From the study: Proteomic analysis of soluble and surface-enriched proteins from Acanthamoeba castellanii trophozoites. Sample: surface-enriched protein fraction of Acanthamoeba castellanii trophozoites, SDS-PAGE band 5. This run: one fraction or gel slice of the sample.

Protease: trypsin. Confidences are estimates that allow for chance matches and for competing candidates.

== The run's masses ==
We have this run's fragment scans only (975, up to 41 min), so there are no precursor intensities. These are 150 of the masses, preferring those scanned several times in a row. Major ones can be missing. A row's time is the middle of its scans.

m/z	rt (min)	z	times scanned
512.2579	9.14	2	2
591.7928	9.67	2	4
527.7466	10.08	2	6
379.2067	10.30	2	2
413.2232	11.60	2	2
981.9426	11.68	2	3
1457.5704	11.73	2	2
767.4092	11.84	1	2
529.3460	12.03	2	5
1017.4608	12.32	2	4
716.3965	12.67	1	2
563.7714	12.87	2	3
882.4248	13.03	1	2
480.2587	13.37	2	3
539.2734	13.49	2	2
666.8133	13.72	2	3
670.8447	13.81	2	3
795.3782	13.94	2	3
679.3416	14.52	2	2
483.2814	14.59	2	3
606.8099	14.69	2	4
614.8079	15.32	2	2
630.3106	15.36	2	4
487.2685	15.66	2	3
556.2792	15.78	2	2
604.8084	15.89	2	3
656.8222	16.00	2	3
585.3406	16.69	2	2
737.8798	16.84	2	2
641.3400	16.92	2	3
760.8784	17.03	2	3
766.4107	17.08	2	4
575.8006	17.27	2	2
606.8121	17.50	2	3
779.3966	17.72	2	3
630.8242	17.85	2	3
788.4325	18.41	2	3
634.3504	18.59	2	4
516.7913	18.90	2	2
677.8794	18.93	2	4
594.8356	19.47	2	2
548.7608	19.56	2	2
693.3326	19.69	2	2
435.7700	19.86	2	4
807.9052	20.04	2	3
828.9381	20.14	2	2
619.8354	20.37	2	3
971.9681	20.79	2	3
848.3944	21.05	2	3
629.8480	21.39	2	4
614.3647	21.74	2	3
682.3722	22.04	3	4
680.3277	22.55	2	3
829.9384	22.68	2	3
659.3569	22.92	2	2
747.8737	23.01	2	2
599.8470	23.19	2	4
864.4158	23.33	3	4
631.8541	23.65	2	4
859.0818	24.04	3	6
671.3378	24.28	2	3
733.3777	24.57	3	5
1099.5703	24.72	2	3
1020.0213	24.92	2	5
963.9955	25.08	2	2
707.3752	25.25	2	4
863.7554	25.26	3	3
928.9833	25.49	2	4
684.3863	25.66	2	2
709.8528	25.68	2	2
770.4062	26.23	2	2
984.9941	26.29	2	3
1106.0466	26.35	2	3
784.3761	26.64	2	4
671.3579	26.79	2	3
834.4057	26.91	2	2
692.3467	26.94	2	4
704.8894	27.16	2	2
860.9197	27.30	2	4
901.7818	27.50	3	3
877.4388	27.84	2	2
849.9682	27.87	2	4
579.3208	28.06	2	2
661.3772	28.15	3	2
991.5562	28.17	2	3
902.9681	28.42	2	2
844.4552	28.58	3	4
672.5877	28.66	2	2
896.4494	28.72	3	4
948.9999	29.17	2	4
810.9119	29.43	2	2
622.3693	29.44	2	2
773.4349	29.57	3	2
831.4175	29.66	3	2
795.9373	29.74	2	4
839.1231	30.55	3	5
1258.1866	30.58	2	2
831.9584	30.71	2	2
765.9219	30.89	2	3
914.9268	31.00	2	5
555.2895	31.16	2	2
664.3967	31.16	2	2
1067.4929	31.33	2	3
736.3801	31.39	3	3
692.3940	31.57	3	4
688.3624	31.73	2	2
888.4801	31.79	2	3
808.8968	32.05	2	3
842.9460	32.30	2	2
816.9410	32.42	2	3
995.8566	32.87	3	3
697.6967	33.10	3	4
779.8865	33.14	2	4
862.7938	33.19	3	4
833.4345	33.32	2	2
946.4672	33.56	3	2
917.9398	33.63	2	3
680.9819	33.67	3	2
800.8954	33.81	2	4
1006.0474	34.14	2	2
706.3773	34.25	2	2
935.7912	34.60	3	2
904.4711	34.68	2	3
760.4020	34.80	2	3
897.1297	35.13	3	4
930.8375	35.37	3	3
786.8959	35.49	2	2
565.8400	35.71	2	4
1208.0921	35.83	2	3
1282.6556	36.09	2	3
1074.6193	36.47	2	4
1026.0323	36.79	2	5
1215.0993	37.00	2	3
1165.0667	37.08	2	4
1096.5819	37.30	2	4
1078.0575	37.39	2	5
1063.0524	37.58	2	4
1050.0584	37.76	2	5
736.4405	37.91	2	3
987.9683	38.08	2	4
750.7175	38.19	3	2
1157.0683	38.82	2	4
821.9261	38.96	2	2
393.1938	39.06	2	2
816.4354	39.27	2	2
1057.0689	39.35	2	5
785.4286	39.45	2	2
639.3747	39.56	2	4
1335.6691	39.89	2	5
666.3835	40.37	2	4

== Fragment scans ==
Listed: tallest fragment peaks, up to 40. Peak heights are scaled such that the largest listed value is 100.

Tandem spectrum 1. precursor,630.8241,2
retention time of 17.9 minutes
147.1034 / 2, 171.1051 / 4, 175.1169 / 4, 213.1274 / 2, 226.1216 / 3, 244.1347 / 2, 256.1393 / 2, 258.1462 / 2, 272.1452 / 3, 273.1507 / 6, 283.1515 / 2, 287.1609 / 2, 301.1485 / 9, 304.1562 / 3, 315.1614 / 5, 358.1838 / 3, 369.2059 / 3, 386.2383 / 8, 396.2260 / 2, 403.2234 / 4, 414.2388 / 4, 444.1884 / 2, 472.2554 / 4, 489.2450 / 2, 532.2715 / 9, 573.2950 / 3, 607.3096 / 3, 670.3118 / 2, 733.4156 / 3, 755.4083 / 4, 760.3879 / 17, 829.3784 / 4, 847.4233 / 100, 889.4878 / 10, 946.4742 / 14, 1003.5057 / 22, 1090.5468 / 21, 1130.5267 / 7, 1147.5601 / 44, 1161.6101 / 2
Ion assignments: 175.1169 -> y1+ +R, 304.1562 -> y2+ +E, 403.2234 -> y3+ +V, 532.2715 -> y4+ +E, 760.3879 -> y6+ +EV, 847.4233 -> y7+ +S, 946.4742 -> y8+ +V, 1003.5057 -> y9+ +G, 1090.5468 -> y10+ +S, 1147.5601 -> y11+ +G, 258.1462 -> b3+ +IGS, 315.1614 -> b4+ +G, 414.2388 -> b5+ +V, 1130.5267 -> y11-NH3+, 396.2260 -> b5-H2O+, 386.2383 -> a5+, 301.1485 -> GSGV internal
Peptide call: IGSGVSEVEVER (99%)

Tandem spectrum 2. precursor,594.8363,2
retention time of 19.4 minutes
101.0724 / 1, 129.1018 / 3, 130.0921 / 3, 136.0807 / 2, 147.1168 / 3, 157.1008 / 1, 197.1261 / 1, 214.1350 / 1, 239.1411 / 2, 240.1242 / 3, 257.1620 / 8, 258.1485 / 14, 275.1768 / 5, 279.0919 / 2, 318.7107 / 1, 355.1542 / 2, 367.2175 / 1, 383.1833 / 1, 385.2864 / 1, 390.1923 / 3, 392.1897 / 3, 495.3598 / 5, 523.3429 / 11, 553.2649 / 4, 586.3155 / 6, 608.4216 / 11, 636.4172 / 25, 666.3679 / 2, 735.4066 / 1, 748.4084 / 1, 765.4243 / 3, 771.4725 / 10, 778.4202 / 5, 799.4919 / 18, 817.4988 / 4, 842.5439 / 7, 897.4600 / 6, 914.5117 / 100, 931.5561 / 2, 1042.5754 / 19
Ion assignments: 275.1768 -> y2+ +QK, 390.1923 -> y3+ +D, 553.2649 -> y4+ +Y, 765.4243 -> y6+ +VI, 214.1350 -> b2+ +RG, 523.3429 -> b5+ +PLV, 636.4172 -> b6+ +I, 318.7107 -> b6++, 799.4919 -> b7+ +Y, 914.5117 -> b8+ +D, 1042.5754 -> b9+ +Q, 129.1018 -> y1-H2O+, 257.1620 -> y2-H2O+, 258.1485 -> y2-NH3+, 586.3155 -> precursor-NH3++, 101.0724 -> imm Q
Peptide call: RGPLVIYDQK (99%)

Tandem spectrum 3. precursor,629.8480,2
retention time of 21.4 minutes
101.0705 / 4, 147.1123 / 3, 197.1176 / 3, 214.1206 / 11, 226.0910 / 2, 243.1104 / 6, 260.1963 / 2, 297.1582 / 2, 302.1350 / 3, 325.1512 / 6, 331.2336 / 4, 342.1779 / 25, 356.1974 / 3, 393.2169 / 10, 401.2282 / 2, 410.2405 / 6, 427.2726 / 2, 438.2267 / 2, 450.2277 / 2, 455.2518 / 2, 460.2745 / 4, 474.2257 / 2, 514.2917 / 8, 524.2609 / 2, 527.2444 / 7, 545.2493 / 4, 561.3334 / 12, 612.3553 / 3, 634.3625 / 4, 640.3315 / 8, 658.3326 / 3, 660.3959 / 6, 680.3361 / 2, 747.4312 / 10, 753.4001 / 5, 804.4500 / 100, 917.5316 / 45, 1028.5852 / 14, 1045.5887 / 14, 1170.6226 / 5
Ion assignments: 147.1123 -> y1+ +K, 260.1963 -> y2+ +I, 331.2336 -> y3+ +A, 460.2745 -> y4+ +E, 561.3334 -> y5+ +T, 660.3959 -> y6+ +V, 747.4312 -> y7+ +S, 804.4500 -> y8+ +G, 917.5316 -> y9+ +I, 1045.5887 -> y10+ +Q, 214.1206 -> b2+ +VN, 342.1779 -> b3+ +Q, 514.2917 -> y10-H2O++, 325.1512 -> b3-NH3+, 438.2267 -> b4-NH3+, 243.1104 -> NQ internal, 302.1350 -> TEA internal, 101.0705 -> imm Q
Peptide call: VNQIGSVTEAIK (99%)

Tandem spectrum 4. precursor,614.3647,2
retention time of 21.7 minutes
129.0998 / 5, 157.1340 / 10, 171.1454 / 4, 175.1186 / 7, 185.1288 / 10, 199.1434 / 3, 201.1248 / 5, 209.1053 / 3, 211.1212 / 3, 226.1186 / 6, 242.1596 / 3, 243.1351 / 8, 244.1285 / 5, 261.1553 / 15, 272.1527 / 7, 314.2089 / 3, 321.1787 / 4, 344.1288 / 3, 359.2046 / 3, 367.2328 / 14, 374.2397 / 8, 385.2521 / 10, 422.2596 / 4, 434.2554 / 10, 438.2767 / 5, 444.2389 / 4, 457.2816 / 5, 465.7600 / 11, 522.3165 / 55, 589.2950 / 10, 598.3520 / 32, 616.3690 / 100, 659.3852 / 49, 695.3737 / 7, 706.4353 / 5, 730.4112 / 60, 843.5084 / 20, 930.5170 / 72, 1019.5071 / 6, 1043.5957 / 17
Ion assignments: 175.1186 -> y1+ +R, 522.3165 -> y4+ +PLH, 659.3852 -> y5+ +H, 730.4112 -> y6+ +A, 843.5084 -> y7+ +I, 930.5170 -> y8+ +S, 465.7600 -> y8++, 1043.5957 -> y9+ +I, 185.1288 -> b2+ +AL, 385.2521 -> b4+ +IS, 706.4353 -> b7+ +IAH, 367.2328 -> b4-H2O+, 157.1340 -> a2+, 201.1248 -> IS internal, 209.1053 -> AH internal, 314.2089 -> LIS internal
Peptide call: ALISIAHPLHR (99%)

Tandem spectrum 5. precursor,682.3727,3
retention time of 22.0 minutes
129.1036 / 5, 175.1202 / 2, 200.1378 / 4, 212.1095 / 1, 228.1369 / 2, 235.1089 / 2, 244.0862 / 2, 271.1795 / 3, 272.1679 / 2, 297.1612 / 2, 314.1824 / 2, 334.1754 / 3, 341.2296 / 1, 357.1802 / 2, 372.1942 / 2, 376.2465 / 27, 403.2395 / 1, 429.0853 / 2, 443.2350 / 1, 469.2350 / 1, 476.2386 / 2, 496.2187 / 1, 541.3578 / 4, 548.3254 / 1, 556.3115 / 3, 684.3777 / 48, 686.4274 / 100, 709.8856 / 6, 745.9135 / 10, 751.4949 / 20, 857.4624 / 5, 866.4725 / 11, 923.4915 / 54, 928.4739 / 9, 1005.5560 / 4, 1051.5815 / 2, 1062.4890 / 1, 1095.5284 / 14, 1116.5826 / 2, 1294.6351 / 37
Ion assignments: 175.1202 -> y1+ +R, 541.3578 -> y4+ +PLR, 271.1795 -> y4++, 751.4949 -> y6+ +PL, 376.2465 -> y6++, 709.8856 -> y12++, 866.4725 -> y15++ +ELA, 923.4915 -> y16++ +N, 200.1378 -> b2+ +AK, 314.1824 -> b3+ +N, 556.3115 -> b5+ +EL, 1005.5560 -> b9+, 1294.6351 -> b12+ +SSD, 857.4624 -> y15-H2O++, 297.1612 -> b3-NH3+
Peptide call: AKNELAQHLSSDPLPLRR (90%)

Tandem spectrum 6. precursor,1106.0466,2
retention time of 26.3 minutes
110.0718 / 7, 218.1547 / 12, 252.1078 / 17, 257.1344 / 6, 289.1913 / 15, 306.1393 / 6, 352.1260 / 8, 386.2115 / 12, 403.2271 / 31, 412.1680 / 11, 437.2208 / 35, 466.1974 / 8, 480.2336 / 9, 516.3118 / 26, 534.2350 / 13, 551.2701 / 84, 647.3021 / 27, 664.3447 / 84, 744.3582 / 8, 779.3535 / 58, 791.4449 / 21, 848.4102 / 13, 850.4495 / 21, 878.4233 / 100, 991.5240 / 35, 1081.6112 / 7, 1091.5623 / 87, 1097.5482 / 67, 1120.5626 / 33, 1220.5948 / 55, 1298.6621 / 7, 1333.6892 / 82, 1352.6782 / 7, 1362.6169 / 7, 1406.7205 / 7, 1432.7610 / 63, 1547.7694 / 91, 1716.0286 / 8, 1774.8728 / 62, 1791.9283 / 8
Ion assignments: 289.1913 -> y3+ +AAK, 403.2271 -> y4+ +N, 516.3118 -> y5+ +I, 791.4449 -> y7+ +QF, 1091.5623 -> y10+ +GNE, 1220.5948 -> y11+ +E, 1333.6892 -> y12+ +L, 1432.7610 -> y13+ +V, 1547.7694 -> y14+ +D, 1774.8728 -> y16+ +NI, 437.2208 -> b4+, 664.3447 -> b6+ +NI, 779.3535 -> b7+ +D, 878.4233 -> b8+ +V, 991.5240 -> b9+ +L, 1120.5626 -> b10+ +E, 848.4102 -> b15++, 534.2350 -> b5-NH3+, 647.3021 -> b6-NH3+, 850.4495 -> a8+, 1097.5482 -> precursor-NH3++, 252.1078 -> HN internal, 110.0718 -> imm H
Peptide call: LGEHNIDVLEGNEQFINAAK (99%)

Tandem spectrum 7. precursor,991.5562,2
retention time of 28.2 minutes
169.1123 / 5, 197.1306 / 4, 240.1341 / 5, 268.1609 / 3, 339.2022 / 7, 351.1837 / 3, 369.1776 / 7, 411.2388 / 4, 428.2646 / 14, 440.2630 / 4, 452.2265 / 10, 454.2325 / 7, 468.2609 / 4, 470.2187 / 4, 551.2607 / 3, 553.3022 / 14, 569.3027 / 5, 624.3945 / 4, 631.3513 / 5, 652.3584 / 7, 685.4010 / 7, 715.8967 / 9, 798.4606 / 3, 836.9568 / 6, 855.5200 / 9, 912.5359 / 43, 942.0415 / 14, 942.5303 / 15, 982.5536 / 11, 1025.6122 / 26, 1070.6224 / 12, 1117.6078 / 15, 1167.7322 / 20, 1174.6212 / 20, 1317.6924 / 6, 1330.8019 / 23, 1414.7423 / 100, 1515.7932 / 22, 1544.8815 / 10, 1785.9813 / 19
Ion assignments: 428.2646 -> y4+, 685.4010 -> y7+ +GTV, 855.5200 -> y9+ +GI, 912.5359 -> y10+ +G, 1025.6122 -> y11+ +I, 1070.6224 -> b9+, 411.2388 -> y4-NH3+, 982.5536 -> precursor-H2O++, 339.2022 -> PLQ internal, 454.2325 -> PLQD internal, 553.3022 -> PLQDV internal
Peptide call: LPLQDVYKIGGIGTVPVGR (90%)

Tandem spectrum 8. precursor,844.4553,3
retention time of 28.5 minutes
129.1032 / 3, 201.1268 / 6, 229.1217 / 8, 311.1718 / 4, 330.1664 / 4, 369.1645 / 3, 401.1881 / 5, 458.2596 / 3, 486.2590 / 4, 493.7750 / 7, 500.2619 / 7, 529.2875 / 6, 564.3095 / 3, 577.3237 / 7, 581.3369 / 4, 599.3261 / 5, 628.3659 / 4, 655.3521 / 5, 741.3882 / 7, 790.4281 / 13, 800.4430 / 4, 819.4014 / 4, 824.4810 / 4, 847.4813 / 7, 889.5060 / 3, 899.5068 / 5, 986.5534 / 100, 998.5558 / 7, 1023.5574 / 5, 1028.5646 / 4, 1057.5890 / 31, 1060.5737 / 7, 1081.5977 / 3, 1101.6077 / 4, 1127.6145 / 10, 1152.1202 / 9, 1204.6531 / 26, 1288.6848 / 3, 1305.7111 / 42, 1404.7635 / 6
Ion assignments: 577.3237 -> y5+, 790.4281 -> y7+ +NV, 889.5060 -> y8+ +V, 986.5534 -> y9+ +P, 493.7750 -> y9++, 1057.5890 -> y10+ +A, 529.2875 -> y10++, 1204.6531 -> y11+ +F, 1305.7111 -> y12+ +T, 1404.7635 -> y13+ +V, 1023.5574 -> y19++, 1101.6077 -> y21++ +GV, 1152.1202 -> y22++ +T, 229.1217 -> b2+ +VE, 330.1664 -> b3+ +T, 486.2590 -> b5+ +GV, 824.4810 -> b8+ +LKP, 1028.5646 -> b10+ +GM[Oxidation], 1127.6145 -> b11+ +V, 564.3095 -> b11++, 129.1032 -> y1-H2O+, 458.2596 -> y4-H2O+, 1288.6848 -> y12-NH3+, 581.3369 -> b6-H2O+, 655.3521 -> b13-H2O++, 201.1268 -> a2+, 311.1718 -> PVN internal, 401.1881 -> PGM[Oxidation]V internal
Peptide call: VETGVLKPGM[Oxidation]VVTFAPVNVTTEVK (90%) / VETGVLKP[Oxidation]GMVVTFAPVNVTTEVK (10%)
The doubt is over which residue is modified.

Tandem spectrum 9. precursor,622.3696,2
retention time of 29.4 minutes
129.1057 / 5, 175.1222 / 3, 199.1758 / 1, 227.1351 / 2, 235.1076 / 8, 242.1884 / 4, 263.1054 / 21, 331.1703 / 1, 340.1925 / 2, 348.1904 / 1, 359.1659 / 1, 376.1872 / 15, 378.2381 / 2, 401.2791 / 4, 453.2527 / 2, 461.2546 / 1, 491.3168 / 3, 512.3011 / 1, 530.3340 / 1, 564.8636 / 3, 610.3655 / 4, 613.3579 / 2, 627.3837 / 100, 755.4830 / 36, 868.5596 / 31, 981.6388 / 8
Ion assignments: 175.1222 -> y1+ +R, 530.3340 -> y4+ +ELL, 627.3837 -> y5+ +P, 755.4830 -> y6+ +K, 378.2381 -> y6++, 868.5596 -> y7+ +L, 981.6388 -> y8+ +L, 491.3168 -> y8++, 564.8636 -> y9++ +F, 263.1054 -> b2+ +DF, 376.1872 -> b3+ +L, 610.3655 -> y5-NH3+, 235.1076 -> a2+, 348.1904 -> a3+, 613.3579 -> precursor-H2O++, 242.1884 -> LK internal
Peptide call: DFLLKPELLR (99%)

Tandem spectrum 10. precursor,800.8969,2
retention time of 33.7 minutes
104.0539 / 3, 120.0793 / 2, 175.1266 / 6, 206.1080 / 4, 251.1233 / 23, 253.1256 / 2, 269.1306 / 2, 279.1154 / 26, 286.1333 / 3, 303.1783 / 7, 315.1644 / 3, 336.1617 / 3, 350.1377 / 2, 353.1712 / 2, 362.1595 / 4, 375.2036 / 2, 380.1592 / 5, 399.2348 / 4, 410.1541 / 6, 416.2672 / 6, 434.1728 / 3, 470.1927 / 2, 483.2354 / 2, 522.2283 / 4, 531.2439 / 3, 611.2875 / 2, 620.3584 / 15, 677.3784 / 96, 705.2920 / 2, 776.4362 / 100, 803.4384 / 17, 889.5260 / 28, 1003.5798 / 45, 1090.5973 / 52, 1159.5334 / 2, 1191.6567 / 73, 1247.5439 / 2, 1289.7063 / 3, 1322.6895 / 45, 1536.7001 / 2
Ion assignments: 303.1783 -> y2+ +QR, 416.2672 -> y3+ +L, 620.3584 -> y5+ +GF, 677.3784 -> y6+ +G, 776.4362 -> y7+ +V, 889.5260 -> y8+ +L, 1003.5798 -> y9+ +N, 1090.5973 -> y10+ +S, 1191.6567 -> y11+ +T, 1322.6895 -> y12+ +M, 279.1154 -> b2+ +MF, 410.1541 -> b3+ +M, 399.2348 -> y3-NH3+, 251.1233 -> a2+, 315.1644 -> SNL internal, 375.2036 -> GGFL internal, 434.1728 -> MTSN internal, 104.0539 -> imm M, 120.0793 -> imm F
Peptide call: MFMTSNLVGGFLQR (99%)

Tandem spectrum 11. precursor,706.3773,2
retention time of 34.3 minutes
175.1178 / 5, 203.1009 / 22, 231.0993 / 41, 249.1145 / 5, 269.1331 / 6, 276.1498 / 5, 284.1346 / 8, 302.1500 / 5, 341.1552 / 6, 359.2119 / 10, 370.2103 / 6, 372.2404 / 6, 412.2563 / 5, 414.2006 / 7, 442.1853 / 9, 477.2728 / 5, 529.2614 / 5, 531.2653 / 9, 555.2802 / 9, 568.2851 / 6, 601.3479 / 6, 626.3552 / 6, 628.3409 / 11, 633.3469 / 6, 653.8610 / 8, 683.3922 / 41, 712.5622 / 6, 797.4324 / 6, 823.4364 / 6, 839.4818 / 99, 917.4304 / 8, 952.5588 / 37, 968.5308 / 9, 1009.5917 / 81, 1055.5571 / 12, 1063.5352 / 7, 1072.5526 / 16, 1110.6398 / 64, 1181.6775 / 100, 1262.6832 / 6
Ion assignments: 683.3922 -> y5+, 839.4818 -> y7+ +GV, 1009.5917 -> y9+ +GL, 1110.6398 -> y10+ +T, 1181.6775 -> y11+ +A, 231.0993 -> b2+ +TE, 555.2802 -> b6-H2O+
Peptide call: TEATGLGVFFTVR[Methyl] (55%)

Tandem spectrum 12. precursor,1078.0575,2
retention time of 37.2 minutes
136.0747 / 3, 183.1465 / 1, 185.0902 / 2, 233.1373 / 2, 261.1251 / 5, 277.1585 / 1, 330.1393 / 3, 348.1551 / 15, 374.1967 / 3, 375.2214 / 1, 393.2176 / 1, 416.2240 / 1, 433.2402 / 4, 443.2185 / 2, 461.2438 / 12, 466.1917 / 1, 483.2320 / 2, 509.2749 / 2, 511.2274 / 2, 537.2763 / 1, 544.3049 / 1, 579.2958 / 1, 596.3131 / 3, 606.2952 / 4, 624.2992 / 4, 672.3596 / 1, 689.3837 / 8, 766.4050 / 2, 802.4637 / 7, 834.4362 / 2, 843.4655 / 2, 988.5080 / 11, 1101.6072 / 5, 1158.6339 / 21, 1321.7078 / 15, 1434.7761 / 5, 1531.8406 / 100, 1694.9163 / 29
Ion assignments: 393.2176 -> y3+ +FAR, 689.3837 -> y6+ +PQA, 802.4637 -> y7+ +L, 988.5080 -> y9+ +GE, 1101.6072 -> y10+ +L, 1158.6339 -> y11+ +G, 1321.7078 -> y12+ +Y, 1434.7761 -> y13+ +L, 1531.8406 -> y14+ +P, 766.4050 -> y14++, 1694.9163 -> y15+ +Y, 185.0902 -> b2+ +SP, 348.1551 -> b3+ +Y, 461.2438 -> b4+ +I, 624.2992 -> b5+ +Y, 834.4362 -> b7+ +PL, 672.3596 -> y6-NH3+, 330.1393 -> b3-H2O+, 606.2952 -> b5-H2O+, 596.3131 -> a5+, 261.1251 -> PY internal, 136.0747 -> imm Y
Peptide call: SPYIYPLYGLGELPQAFAR (99%)

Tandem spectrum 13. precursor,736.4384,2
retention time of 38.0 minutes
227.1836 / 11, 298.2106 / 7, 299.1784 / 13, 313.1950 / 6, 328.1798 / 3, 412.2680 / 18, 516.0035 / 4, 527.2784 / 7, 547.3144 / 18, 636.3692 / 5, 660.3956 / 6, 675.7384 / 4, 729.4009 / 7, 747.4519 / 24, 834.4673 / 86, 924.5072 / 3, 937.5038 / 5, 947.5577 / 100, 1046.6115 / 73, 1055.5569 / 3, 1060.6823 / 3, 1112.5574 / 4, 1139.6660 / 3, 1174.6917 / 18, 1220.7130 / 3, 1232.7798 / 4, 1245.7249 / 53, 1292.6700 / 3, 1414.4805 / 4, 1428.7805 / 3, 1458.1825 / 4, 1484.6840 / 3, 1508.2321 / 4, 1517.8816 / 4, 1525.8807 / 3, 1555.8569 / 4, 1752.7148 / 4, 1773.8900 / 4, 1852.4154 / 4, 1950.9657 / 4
Ion assignments: 547.3144 -> y5+, 660.3956 -> y6+ +L, 834.4673 -> y8+ +SS, 947.5577 -> y9+ +I, 1046.6115 -> y10+ +V, 1174.6917 -> y11+ +Q, 1245.7249 -> y12+ +A, 298.2106 -> b3+ +LIA
Peptide call: LIAQVISSLTASLR (99%)

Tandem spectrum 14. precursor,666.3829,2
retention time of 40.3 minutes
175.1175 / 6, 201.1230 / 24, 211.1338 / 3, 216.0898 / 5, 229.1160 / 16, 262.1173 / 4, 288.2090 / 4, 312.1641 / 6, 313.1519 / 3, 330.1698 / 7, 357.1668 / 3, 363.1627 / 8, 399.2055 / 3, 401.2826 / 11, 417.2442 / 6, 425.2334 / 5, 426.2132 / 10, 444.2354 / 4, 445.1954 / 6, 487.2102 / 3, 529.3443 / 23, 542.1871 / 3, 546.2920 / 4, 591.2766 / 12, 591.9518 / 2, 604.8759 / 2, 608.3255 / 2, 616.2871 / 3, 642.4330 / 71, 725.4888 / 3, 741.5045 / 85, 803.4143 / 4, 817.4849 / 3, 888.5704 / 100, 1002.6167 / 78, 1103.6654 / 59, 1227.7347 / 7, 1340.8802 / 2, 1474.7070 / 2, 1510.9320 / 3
Ion assignments: 175.1175 -> y1+ +R, 401.2826 -> y3+ +LL, 529.3443 -> y4+ +Q, 642.4330 -> y5+ +L, 741.5045 -> y6+ +V, 888.5704 -> y7+ +F, 1002.6167 -> y8+ +N, 1103.6654 -> y9+ +T, 229.1160 -> b2+ +DI, 330.1698 -> b3+ +T, 591.2766 -> b5+ +NF, 803.4143 -> b7+ +VL, 201.1230 -> a2+, 262.1173 -> NF internal
Peptide call: DITNFVLQLLR (99%)

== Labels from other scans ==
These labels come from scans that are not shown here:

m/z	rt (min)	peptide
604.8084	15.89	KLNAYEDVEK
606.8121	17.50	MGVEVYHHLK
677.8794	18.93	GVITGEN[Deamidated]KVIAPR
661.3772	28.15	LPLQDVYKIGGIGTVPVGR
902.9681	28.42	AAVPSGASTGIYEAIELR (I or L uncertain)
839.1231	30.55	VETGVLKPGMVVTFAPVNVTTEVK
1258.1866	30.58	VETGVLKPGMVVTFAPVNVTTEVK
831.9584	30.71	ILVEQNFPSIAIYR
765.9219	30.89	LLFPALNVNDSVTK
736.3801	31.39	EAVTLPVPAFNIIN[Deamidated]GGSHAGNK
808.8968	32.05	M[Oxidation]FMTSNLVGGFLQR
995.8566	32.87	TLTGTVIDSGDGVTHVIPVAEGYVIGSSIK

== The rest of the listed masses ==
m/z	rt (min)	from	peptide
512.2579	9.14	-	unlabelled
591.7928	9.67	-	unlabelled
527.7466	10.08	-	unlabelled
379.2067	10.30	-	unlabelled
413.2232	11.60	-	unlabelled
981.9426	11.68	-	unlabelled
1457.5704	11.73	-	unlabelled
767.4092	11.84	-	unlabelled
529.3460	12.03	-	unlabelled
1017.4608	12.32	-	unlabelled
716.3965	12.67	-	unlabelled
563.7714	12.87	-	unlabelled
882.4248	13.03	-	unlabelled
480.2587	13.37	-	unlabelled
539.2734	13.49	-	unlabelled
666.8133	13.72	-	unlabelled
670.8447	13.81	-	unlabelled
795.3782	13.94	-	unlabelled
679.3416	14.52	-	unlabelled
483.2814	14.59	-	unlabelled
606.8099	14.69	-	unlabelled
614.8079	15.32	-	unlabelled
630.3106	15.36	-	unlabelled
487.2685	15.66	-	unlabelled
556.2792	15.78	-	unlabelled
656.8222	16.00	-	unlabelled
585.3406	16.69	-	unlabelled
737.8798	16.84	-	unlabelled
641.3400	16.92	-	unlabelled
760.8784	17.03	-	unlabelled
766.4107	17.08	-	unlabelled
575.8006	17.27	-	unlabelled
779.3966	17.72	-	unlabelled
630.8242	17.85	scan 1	IGSGVSEVEVER
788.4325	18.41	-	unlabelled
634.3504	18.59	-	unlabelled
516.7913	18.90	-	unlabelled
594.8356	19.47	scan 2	RGPLVIYDQK
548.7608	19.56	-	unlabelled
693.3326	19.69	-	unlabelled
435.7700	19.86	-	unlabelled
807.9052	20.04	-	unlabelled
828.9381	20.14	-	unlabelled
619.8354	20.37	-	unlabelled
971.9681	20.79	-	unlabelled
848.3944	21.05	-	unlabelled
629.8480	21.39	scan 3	VNQIGSVTEAIK
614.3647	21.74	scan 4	ALISIAHPLHR
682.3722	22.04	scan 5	AKNELAQHLSSDPLPLRR
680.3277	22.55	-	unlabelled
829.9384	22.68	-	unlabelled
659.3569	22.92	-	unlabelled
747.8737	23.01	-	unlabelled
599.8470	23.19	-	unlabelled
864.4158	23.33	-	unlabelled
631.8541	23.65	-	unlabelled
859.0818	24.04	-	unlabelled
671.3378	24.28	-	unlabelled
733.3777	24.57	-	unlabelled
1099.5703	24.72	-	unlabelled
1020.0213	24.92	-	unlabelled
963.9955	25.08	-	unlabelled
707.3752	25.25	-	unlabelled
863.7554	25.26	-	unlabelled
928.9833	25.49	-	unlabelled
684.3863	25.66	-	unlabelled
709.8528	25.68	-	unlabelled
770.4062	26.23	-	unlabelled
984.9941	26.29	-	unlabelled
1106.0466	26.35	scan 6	LGEHNIDVLEGNEQFINAAK
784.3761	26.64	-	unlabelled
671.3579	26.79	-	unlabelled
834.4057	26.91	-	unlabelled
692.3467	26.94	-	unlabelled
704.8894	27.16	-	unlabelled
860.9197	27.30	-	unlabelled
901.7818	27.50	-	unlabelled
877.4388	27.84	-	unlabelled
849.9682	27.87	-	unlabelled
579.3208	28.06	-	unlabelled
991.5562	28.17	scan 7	LPLQDVYKIGGIGTVPVGR
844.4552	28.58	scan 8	VETGVLKPGM[Oxidation]VVTFAPVNVTTEVK (site uncertain)
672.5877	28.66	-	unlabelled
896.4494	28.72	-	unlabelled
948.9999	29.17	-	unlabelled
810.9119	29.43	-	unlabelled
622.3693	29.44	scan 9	DFLLKPELLR
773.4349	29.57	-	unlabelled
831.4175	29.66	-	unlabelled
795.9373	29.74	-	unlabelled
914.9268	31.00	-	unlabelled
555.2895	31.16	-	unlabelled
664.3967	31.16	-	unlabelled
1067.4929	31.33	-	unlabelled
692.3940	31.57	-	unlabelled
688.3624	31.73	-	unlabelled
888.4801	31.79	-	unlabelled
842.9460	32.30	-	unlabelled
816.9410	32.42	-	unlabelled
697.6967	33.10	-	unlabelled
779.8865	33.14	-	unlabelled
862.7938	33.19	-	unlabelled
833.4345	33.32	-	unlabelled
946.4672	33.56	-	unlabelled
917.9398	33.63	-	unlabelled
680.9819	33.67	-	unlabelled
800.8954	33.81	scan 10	MFMTSNLVGGFLQR
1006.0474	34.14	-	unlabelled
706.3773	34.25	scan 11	TEATGLGVFFTVR[Methyl] (uncertain)
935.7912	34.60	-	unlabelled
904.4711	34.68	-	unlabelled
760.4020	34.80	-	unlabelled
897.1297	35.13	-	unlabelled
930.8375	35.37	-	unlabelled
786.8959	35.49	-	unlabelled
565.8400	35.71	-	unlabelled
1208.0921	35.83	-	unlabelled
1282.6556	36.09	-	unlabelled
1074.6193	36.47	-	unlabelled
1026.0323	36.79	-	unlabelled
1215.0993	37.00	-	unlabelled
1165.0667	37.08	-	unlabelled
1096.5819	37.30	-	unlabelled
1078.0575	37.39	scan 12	SPYIYPLYGLGELPQAFAR
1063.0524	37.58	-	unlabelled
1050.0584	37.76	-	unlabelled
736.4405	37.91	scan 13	LIAQVISSLTASLR
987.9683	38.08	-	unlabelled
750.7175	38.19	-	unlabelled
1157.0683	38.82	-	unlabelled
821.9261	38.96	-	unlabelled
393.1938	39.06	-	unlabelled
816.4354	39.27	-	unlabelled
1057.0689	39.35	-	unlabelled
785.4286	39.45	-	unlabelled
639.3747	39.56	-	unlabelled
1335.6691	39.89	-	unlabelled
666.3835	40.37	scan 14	DITNFVLQLLR